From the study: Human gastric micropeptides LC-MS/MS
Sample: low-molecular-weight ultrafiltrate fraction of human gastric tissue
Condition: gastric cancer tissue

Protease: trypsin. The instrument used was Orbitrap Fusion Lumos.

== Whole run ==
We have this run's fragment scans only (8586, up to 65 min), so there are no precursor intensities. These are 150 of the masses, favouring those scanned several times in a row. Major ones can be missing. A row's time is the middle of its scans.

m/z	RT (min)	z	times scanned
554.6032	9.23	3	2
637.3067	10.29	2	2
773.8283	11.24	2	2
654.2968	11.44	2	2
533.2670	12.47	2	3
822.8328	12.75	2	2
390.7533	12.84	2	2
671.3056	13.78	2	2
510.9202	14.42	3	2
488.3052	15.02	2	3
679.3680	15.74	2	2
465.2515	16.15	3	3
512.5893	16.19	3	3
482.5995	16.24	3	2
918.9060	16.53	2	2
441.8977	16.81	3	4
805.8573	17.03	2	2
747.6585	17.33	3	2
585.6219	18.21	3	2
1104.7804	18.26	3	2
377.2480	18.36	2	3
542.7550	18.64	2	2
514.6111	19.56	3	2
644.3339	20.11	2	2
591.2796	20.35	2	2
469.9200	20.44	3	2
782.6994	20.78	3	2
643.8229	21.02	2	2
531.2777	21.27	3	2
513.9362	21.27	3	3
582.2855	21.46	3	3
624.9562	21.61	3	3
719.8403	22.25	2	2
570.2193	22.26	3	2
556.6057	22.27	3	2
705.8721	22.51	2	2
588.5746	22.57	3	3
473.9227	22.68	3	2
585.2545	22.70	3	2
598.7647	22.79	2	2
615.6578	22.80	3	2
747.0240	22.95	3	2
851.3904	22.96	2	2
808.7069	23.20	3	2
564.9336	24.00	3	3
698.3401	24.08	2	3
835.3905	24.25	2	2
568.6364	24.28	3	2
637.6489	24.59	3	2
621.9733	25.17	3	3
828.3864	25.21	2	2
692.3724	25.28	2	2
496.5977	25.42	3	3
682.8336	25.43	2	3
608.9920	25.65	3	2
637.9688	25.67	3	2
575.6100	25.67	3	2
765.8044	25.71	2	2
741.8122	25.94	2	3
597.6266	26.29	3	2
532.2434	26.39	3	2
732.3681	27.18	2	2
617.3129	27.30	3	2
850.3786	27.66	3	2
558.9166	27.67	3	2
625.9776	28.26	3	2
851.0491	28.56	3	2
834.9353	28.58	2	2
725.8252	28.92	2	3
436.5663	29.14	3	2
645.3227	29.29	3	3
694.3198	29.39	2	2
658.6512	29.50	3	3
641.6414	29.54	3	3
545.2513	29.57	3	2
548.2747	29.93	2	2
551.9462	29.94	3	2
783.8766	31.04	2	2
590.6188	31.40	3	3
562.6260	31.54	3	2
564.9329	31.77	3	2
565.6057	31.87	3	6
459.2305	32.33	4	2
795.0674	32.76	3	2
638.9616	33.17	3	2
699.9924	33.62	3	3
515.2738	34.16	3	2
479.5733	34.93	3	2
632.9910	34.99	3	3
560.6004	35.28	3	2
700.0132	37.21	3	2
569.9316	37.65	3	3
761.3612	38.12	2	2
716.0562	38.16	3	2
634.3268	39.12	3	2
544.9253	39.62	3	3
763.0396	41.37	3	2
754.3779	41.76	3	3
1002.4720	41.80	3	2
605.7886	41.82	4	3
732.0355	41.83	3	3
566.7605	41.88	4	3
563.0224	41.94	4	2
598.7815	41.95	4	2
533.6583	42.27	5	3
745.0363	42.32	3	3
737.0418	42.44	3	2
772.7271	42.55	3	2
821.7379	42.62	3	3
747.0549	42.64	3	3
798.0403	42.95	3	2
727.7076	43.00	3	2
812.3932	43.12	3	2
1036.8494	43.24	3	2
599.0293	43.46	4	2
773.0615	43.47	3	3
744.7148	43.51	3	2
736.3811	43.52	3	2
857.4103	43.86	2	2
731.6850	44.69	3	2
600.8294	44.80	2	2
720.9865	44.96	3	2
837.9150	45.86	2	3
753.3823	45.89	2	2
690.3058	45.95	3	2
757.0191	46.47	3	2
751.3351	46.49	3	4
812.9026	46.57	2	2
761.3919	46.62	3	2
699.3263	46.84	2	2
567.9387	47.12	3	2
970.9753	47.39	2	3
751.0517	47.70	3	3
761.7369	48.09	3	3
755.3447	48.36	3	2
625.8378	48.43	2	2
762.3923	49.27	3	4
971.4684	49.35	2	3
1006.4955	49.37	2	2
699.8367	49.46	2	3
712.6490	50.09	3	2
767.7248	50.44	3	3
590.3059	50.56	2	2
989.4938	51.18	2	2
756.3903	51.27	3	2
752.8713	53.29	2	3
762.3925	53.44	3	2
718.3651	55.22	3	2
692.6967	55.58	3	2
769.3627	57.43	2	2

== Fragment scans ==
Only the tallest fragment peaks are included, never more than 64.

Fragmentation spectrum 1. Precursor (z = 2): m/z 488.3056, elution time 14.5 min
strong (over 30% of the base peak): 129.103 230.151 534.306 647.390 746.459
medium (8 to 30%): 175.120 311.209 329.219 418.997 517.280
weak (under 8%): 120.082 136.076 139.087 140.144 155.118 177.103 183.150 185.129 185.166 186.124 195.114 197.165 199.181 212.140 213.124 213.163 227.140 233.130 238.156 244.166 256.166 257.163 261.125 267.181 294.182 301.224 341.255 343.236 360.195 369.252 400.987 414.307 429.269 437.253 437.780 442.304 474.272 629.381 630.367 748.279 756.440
Top candidate: TKVIPYVR 99%
Marked peaks:
136.076: immonium Y
175.120: y1+
212.140: b2-H2O+
213.124: b2-NH3+
230.151: b2+
233.130: int PY-CO
257.163: y2-NH3+
261.125: int PY
301.224: a3+
311.209: b3-H2O+
329.219: b3+
341.255: int KVI
360.195: int PYV
414.307: a4+
429.269: y7-NH3++
437.253: y3+
437.780: y7++
442.304: b4+
517.280: y4-NH3+
534.306: y4+
630.367: y5-NH3+
647.390: y5+
746.459: y6+

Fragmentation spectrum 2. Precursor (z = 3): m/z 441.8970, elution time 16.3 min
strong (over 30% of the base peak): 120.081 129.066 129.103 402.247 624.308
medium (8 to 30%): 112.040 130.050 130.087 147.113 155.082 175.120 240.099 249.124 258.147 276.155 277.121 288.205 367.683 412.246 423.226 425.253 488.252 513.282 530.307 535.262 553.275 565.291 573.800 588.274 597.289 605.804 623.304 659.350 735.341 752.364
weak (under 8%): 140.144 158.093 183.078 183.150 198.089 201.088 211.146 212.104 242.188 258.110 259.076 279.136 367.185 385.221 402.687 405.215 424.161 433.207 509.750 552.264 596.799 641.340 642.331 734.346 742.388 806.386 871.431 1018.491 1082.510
Top candidate: IKFEM(+15.99)EQNLR 99%
Marked peaks:
120.081: immonium F
158.093: y1-NH3+
175.120: y1+
242.188: b2+
288.205: y2+
385.221: y3-NH3+
402.247: y3+
405.215: int KFE
513.282: y4-NH3+
530.307: y4+
573.800: y9-CH4SO++
596.799: y9-H2O++
597.289: y9-NH3++
605.804: y9++
641.340: y5-H2O+
659.350: y5+
742.388: y6-CH4SO+
806.386: y6+
871.431: y7-CH4SO+

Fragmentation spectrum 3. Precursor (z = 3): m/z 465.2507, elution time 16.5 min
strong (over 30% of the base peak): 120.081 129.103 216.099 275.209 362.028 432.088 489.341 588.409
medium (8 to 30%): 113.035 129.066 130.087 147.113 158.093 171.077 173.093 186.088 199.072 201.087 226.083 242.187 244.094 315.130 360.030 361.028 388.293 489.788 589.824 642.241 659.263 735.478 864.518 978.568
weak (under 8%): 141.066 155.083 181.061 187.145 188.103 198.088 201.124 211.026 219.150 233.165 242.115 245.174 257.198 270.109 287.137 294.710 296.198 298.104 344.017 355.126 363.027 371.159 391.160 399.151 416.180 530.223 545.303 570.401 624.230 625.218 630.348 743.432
Top candidate: TNAENEFVTIKK 99%
Marked peaks:
120.081: immonium F
129.103: y1-H2O+
130.087: y1-NH3+
147.113: y1+
158.093: int NA-CO
173.093: int AE-CO
186.088: int NA
188.103: a2+
198.088: b2-H2O+
199.072: b2-NH3+
201.087: int AE
201.124: int VT
216.099: b2+
226.083: int EN-H2O
242.187: int IK
244.094: int EN
245.174: y4++
257.198: y2-H2O+
270.109: b3-NH3+
275.209: y2+
287.137: b3+
294.710: y5++
315.130: int NAE
388.293: y3+
391.160: int NEF
399.151: b4-NH3+
416.180: b4+
489.341: y4+
489.788: y8++
530.223: b5+
545.303: y9-H2O++
570.401: y5-H2O+
588.409: y5+
589.824: y10++
642.241: b6-NH3+
659.263: b6+
735.478: y6+
864.518: y7+
978.568: y8+

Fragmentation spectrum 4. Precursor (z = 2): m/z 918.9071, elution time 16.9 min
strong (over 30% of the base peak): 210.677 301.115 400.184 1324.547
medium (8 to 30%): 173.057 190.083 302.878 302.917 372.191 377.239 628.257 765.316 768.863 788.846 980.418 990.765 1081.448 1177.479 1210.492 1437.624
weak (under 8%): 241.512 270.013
Top candidate: DGQVINETSQHHDDLE 99%
Marked peaks:
173.057: b2+
301.115: b3+
372.191: a4+
400.184: b4+
628.257: y5+
765.316: y6+
768.863: y13++
788.846: b14++
980.418: y8+
1081.448: y9+
1210.492: y10+
1324.547: y11+
1437.624: y12+

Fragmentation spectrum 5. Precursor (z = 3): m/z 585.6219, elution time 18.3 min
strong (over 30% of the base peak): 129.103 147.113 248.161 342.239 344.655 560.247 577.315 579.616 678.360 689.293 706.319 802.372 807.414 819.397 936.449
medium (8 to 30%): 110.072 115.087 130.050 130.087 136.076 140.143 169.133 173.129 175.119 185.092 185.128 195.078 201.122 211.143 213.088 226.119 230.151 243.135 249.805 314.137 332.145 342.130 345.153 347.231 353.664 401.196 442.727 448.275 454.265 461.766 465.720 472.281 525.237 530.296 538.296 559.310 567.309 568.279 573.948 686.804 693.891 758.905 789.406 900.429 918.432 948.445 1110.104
Top candidate: QERYEIEETETVTK 99%
Marked peaks:
129.103: y1-H2O+
130.087: y1-NH3+
136.076: immonium Y
147.113: y1+
173.129: int TV-CO
201.122: int TV
230.151: y2-H2O+
243.135: int EI
248.161: y2+
314.137: int TET-H2O
332.145: int TET
344.655: b5-H2O++
345.153: b5-NH3++
347.231: y3+
353.664: b5++
401.196: b6-H2O++
448.275: y4+
465.720: b7-H2O++
559.310: y5-H2O+
560.247: b4-NH3+
577.315: y5+
579.616: parent-H2O+++
678.360: y6+
689.293: b5-NH3+
706.319: b5+
789.406: y7-H2O+
802.372: b6-NH3+
807.414: y7+
819.397: b6+
918.432: y8-H2O+
936.449: y8+
948.445: b7+

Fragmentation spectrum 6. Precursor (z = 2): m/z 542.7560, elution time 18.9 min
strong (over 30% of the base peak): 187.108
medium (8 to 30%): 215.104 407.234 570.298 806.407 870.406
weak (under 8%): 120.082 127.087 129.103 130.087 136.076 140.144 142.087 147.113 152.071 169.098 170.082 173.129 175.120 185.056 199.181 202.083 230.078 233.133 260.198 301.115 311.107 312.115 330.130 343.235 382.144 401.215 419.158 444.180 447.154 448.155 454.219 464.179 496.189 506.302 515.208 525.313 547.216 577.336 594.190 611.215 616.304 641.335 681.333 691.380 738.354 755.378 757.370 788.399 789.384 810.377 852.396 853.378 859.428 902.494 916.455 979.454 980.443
Top candidate: DVDNAYM(+15.99)IK 99%
Marked peaks:
129.103: y1-H2O+
130.087: y1-NH3+
136.076: immonium Y
147.113: y1+
187.108: a2+
202.083: int DN-CO
215.104: b2+
230.078: int DN
260.198: y2+
301.115: int DNA
311.107: int YM(+15.99)
330.130: b3+
343.235: y3-CH4SO+
382.144: int AYM(+15.99)
407.234: y3+
464.179: int DNAY
496.189: int NAYM(+15.99)
506.302: y4-CH4SO+
515.208: b5+
570.298: y4+
577.336: y5-CH4SO+
641.335: y5+
691.380: y6-CH4SO+
738.354: y6-NH3+
755.378: y6+
806.407: y7-CH4SO+
852.396: y7-H2O+
853.378: y7-NH3+
870.406: y7+

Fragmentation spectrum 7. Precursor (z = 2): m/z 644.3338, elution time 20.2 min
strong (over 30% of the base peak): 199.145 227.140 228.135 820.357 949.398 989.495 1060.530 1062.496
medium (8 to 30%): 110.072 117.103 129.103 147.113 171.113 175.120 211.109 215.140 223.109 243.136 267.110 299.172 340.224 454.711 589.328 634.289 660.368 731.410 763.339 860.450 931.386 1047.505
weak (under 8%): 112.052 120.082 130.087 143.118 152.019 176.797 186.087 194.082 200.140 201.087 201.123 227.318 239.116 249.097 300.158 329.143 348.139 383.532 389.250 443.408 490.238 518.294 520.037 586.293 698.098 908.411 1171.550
Top candidate: VQAEEAAAEITR 99%
Marked peaks:
175.120: y1+
200.140: a2+
211.109: b2-NH3+
228.135: b2+
299.172: b3+
389.250: y3+
518.294: y4+
586.293: y11-NH3++
589.328: y5+
660.368: y6+
731.410: y7+
860.450: y8+
989.495: y9+
1060.530: y10+
1171.550: y11-NH3+

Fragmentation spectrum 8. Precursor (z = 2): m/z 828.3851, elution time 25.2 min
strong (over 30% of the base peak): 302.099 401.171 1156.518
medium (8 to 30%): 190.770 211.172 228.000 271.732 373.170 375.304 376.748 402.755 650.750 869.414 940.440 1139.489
Top candidate: DGEVVSEATQQQHEV 90%
Marked peaks:
302.099: b3+
373.170: a4+
401.171: b4+
869.414: y7+
940.440: y8+
1139.489: y10-NH3+
1156.518: y10+

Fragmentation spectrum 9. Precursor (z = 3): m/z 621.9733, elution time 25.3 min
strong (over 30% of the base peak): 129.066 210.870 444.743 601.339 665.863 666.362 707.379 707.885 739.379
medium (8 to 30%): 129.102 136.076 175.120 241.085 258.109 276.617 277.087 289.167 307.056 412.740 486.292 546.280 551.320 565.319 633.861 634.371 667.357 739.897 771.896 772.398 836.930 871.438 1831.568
Top candidate: GAEEM(+15.99)ETVIPVDVM(+15.99)RR 99%
Marked peaks:
129.066: b2+
175.120: y1+
258.109: b3+
289.167: y4++
412.740: y7-CH4SO++
444.743: y7++
601.339: y10++
633.861: y11-CH4SO++
665.863: y11++
666.362: y11++ isotope
707.379: y12-CH4SO++
707.885: y12-CH4SO++ isotope
739.379: y12++
871.438: y7-NH3+

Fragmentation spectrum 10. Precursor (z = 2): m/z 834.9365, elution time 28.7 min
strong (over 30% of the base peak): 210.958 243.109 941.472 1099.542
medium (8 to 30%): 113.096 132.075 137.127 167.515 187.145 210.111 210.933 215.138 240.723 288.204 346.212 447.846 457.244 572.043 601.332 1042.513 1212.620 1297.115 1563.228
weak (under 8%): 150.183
Top candidate: TLNQLGTPQDSPELR 99%
Marked peaks:
187.145: a2+
215.138: b2+
243.109: int NQ
288.204: y2+
457.244: b4+
601.332: y5+
941.472: y8+
1042.513: y9+
1099.542: y10+
1212.620: y11+

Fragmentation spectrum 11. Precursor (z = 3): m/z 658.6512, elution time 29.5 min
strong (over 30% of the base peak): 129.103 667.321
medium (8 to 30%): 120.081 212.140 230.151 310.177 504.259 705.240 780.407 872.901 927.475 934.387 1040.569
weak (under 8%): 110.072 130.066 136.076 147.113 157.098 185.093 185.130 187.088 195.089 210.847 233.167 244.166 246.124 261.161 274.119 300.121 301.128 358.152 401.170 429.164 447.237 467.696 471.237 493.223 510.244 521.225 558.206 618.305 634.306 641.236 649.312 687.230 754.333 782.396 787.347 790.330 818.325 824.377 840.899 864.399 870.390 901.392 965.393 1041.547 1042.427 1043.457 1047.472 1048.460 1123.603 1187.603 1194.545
Top candidate: TKPSDEEM(+15.99)LFIYGHYK 99%
Marked peaks:
110.072: immonium H
120.081: immonium F
129.103: y1-H2O+
136.076: immonium Y
147.113: y1+
157.098: int PS-CO
185.093: int PS
195.089: int GH
212.140: b2-H2O+
230.151: b2+
233.167: int LF-CO
261.161: int LF
300.121: int PSD
301.128: int HY
310.177: y2+
358.152: int YGH
429.164: int PSDE
447.237: y3+
467.696: b8++
471.237: int IYGH
504.259: y4+
558.206: int PSDEE
667.321: y5+
705.240: int PSDEEM(+15.99)
780.407: y6+
787.347: b7+
824.377: y13++
840.899: y14-CH4SO++
870.390: b8-CH4SO+
872.901: y14++
927.475: y7+
934.387: b8+
1040.569: y8+
1047.472: b9+
1123.603: y9-CH4SO+
1187.603: y9+
1194.545: b10+

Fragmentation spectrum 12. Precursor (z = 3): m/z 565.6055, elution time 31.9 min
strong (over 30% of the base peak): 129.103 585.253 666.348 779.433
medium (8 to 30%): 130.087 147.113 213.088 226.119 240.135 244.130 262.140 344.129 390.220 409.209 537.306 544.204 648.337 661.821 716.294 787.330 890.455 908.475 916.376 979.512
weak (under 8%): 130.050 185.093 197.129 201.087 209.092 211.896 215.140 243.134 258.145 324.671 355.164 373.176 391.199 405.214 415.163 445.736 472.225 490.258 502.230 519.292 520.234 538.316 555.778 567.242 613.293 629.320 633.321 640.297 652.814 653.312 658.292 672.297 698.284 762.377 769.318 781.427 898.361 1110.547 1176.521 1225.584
Top candidate: (+42.01)-SDKPDMAEIEKFDK 98%
Marked peaks:
129.103: y1-H2O+
130.050: b1+
130.087: y1-NH3+
147.113: y1+
185.093: int PD-CO
201.087: int AE
213.088: int PD
215.140: int EI-CO
240.135: int EK-H2O
243.134: int EI
244.130: y2-H2O+
258.145: int EK
262.140: y2+
324.671: y5-H2O++
344.129: int PDM
355.164: b3-H2O+
373.176: b3+
390.220: y6++
391.199: y3-H2O+
405.214: int EKF
409.209: y3+
415.163: int PDMA
445.736: y7-H2O++
472.225: int KPDM
490.258: y8++
519.292: y4-H2O+
537.306: y4+
544.204: int PDMAE
555.778: y9++
567.242: b5-H2O+
585.253: b5+
613.293: y10++
648.337: y5-H2O+
652.814: y11-H2O++
653.312: y11-NH3++
661.821: y11++
666.348: y5+
698.284: b6-H2O+
716.294: b6+
769.318: b7-H2O+
779.433: y6+
787.330: b7+
898.361: b8-H2O+
908.475: y7+
916.376: b8+
979.512: y8+
1110.547: y9+
1225.584: y10+

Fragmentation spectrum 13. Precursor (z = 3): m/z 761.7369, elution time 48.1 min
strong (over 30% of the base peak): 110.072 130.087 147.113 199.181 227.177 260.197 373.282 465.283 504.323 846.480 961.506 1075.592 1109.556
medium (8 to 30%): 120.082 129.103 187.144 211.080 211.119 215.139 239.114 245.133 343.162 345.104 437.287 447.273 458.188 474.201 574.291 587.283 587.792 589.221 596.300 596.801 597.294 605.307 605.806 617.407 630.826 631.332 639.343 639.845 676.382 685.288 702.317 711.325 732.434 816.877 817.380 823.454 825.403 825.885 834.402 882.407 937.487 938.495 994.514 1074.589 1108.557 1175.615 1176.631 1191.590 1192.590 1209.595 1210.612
Top candidate: IITHPNFNGNTLDNDIMLIK 99%
Marked peaks:
110.072: immonium H
120.082: immonium F
129.103: y1-H2O+
130.087: y1-NH3+
147.113: y1+
187.144: y3++
199.181: a2+
211.119: int TH-CO
215.139: int IT
227.177: b2+
239.114: int TH
245.133: int IM
260.197: y2+
343.162: int LDN
345.104: int DND
373.282: y3+
437.287: a4+
447.273: b4-H2O+
458.188: int LDND
465.283: b4+
474.201: int NDIM
504.323: y4+
596.300: b11-H2O++
605.307: b11++
617.407: y5+
676.382: b6+
732.434: y6+
823.454: b7+
846.480: y7+
937.487: b8+
938.495: b8+ isotope
961.506: y8+
994.514: b9+
1074.589: y9+
1075.592: y9+ isotope
1108.557: b10+
1109.556: b10+ isotope
1191.590: b11-H2O+
1209.595: b11+

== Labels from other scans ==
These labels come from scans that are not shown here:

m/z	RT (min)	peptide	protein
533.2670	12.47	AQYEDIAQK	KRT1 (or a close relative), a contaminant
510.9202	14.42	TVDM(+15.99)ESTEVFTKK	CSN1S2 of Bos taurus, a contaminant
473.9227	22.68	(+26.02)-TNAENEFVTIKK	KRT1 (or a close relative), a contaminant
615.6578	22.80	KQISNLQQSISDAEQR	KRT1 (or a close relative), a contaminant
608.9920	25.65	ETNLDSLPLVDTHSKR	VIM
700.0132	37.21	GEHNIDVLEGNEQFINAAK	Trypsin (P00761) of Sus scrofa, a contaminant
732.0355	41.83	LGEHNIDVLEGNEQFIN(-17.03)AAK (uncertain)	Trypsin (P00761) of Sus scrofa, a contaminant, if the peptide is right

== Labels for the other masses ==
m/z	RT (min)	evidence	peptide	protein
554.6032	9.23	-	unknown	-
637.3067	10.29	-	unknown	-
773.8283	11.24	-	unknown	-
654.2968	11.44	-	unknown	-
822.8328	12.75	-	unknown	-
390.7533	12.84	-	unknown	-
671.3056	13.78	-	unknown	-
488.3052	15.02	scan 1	TKVIPYVR	CSN1S2 of Bos taurus, a contaminant
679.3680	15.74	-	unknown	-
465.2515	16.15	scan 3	TNAENEFVTIKK	KRT1 (or a close relative), a contaminant
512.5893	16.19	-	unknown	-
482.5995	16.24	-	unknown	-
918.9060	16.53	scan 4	DGQVINETSQHHDDLE	VIM
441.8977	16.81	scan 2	IKFEM(+15.99)EQNLR	KRT9 (or a close relative), a contaminant
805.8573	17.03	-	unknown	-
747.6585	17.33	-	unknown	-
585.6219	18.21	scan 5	QERYEIEETETVTK	CALD1
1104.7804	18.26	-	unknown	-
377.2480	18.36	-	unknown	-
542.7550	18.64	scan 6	DVDNAYM(+15.99)IK	KRT2 (or a close relative), a contaminant
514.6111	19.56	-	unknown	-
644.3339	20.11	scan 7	VQAEEAAAEITR	NOP56
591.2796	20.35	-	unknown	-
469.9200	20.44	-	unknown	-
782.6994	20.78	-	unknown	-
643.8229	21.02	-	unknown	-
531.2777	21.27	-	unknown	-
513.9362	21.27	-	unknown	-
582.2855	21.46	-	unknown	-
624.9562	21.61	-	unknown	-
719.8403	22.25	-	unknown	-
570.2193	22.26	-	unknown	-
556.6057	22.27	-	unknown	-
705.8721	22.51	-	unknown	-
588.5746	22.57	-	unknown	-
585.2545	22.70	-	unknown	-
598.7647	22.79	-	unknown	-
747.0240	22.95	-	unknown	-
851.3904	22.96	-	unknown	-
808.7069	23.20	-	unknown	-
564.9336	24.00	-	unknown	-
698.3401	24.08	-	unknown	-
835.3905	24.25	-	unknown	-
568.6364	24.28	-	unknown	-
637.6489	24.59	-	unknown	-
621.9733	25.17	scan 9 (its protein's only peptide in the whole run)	GAEEM(+15.99)ETVIPVDVM(+15.99)RR	PARK7 (rests on one peptide)
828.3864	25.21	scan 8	DGEVVSEATQQQHEV	DES
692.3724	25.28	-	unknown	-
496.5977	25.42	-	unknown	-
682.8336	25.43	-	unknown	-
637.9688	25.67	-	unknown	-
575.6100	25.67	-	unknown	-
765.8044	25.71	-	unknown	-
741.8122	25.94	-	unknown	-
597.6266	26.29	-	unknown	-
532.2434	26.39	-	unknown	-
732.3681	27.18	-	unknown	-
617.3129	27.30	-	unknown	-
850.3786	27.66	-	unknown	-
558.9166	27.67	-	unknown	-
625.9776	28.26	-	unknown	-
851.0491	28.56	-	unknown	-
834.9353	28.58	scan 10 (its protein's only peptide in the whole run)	TLNQLGTPQDSPELR	STX7 (rests on one peptide)
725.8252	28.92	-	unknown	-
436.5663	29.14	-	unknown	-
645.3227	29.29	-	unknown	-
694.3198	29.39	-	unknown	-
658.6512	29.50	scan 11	TKPSDEEM(+15.99)LFIYGHYK	DBI
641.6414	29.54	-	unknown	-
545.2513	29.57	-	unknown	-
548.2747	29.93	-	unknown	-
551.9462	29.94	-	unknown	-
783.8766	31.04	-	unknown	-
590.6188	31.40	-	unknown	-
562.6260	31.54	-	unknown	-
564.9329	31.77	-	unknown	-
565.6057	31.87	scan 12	(+42.01)-SDKPDMAEIEKFDK	TMSB4X
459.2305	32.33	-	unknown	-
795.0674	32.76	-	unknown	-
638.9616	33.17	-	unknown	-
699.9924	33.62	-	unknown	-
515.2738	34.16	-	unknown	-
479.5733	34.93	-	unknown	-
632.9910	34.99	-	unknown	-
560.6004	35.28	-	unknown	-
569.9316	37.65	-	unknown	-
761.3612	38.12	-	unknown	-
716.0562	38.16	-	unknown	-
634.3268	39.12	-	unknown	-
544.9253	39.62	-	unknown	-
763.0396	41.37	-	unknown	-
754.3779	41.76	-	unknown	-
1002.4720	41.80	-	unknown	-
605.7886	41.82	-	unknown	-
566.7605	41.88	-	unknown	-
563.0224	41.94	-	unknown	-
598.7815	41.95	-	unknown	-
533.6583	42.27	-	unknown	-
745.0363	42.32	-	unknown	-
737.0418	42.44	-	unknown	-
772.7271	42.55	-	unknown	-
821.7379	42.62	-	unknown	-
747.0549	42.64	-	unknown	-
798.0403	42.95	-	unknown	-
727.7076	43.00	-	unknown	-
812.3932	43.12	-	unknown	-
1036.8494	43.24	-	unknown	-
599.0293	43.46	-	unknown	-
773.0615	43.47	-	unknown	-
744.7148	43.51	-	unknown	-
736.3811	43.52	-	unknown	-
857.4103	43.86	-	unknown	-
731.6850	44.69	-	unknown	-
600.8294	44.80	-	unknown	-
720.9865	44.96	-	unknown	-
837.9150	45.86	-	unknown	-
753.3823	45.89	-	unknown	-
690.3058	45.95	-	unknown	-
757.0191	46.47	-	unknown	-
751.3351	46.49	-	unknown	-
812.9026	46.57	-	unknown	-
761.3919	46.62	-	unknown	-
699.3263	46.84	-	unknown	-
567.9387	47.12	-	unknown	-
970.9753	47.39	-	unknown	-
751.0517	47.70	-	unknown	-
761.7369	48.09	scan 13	IITHPNFNGNTLDNDIMLIK	Trypsin (P00761) of Sus scrofa, a contaminant
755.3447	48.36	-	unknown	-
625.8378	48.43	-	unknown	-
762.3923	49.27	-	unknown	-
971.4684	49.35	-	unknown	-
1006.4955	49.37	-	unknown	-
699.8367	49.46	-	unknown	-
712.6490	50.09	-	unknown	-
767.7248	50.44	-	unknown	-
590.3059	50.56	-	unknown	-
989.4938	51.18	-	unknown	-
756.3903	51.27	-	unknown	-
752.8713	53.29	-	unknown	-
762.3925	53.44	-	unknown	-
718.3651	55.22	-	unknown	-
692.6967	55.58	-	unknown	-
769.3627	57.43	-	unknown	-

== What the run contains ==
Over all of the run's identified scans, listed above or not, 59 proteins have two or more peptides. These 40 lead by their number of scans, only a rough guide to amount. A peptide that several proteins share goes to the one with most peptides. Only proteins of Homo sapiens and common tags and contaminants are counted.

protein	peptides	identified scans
Trypsin (P00761, Sus scrofa), a common contaminant	7	36
Keratin, type II cytoskeletal 1 (KRT1, P04264), a common contaminant	21	30
Thymosin beta-4 (TMSB4X, P62328)	8	26
Caldesmon (CALD1, Q05682)	12	14
Keratin, type II cytoskeletal 2 epidermal (KRT2, P35908), a common contaminant	12	14
Keratin, type I cytoskeletal 9 (KRT9, P35527), a common contaminant	6	12
Transgelin (TAGLN, Q01995)	11	11
Keratin, type I cytoskeletal 10 (KRT10, P13645), a common contaminant	9	11
Fibrinogen alpha chain (FGA, P02671)	7	9
Ubiquitin-ribosomal protein eL40 fusion protein (UBA52, P62987) (or a close relative)	5	8
Desmin (DES, P17661)	5	8
Thymosin beta-10 (TMSB10, P63313)	3	8
Synemin (SYNM, O15061)	6	7
Alpha-S1-casein (CSN1S1, P02662, Bos taurus), a common contaminant	5	6
Hornerin (HRNR, Q86YZ3), a common contaminant	5	5
Filaggrin-2 (FLG2, Q5D862), a common contaminant	4	5
Thyroid hormone receptor-associated protein 3 (THRAP3, Q9Y2W1)	4	4
Eukaryotic translation initiation factor 4B (EIF4B, P23588)	4	4
Src substrate cortactin (CTTN, Q14247)	4	4
Acyl-CoA-binding protein (DBI, P07108)	2	4
Actin, cytoplasmic 2 (ACTG1, P63261) (or a close relative)	3	3
Sorbin and SH3 domain-containing protein 1 (SORBS1, Q9BX66)	3	3
Neuroblast differentiation-associated protein AHNAK (AHNAK, Q09666)	3	3
Histone H1.5 (H1-5, P16401)	3	3
Heat shock cognate 71 kDa protein (HSPA8, P11142)	3	3
Calponin-1 (CNN1, P51911)	3	3
Keratin, type I cytoskeletal 14 (KRT14, P02533), a common contaminant	3	3
Vimentin (VIM, P08670)	3	3
Annexin A1 (ANXA1, P04083)	3	3
LIM and SH3 domain protein 1 (LASP1, Q14847)	3	3
Ezrin (EZR, P15311)	3	3
Prothymosin alpha (PTMA, P06454)	3	3
High mobility group protein B1 (HMGB1, P09429)	2	3
Beta-lactoglobulin (LGB, P02754, Bos taurus), a common contaminant	2	3
Histone H2A type 1-B/E (H2AC4, P04908) (or a close relative)	2	2
Heat shock protein HSP 90-alpha (HSP90AA1, P07900)	2	2
LIM domain and actin-binding protein 1 (LIMA1, Q9UHB6)	2	2
Profilin-1 (PFN1, P07737)	2	2
Eukaryotic translation initiation factor 3 subunit A (EIF3A, Q14152)	2	2
Nucleolar protein 56 (NOP56, O00567)	2	2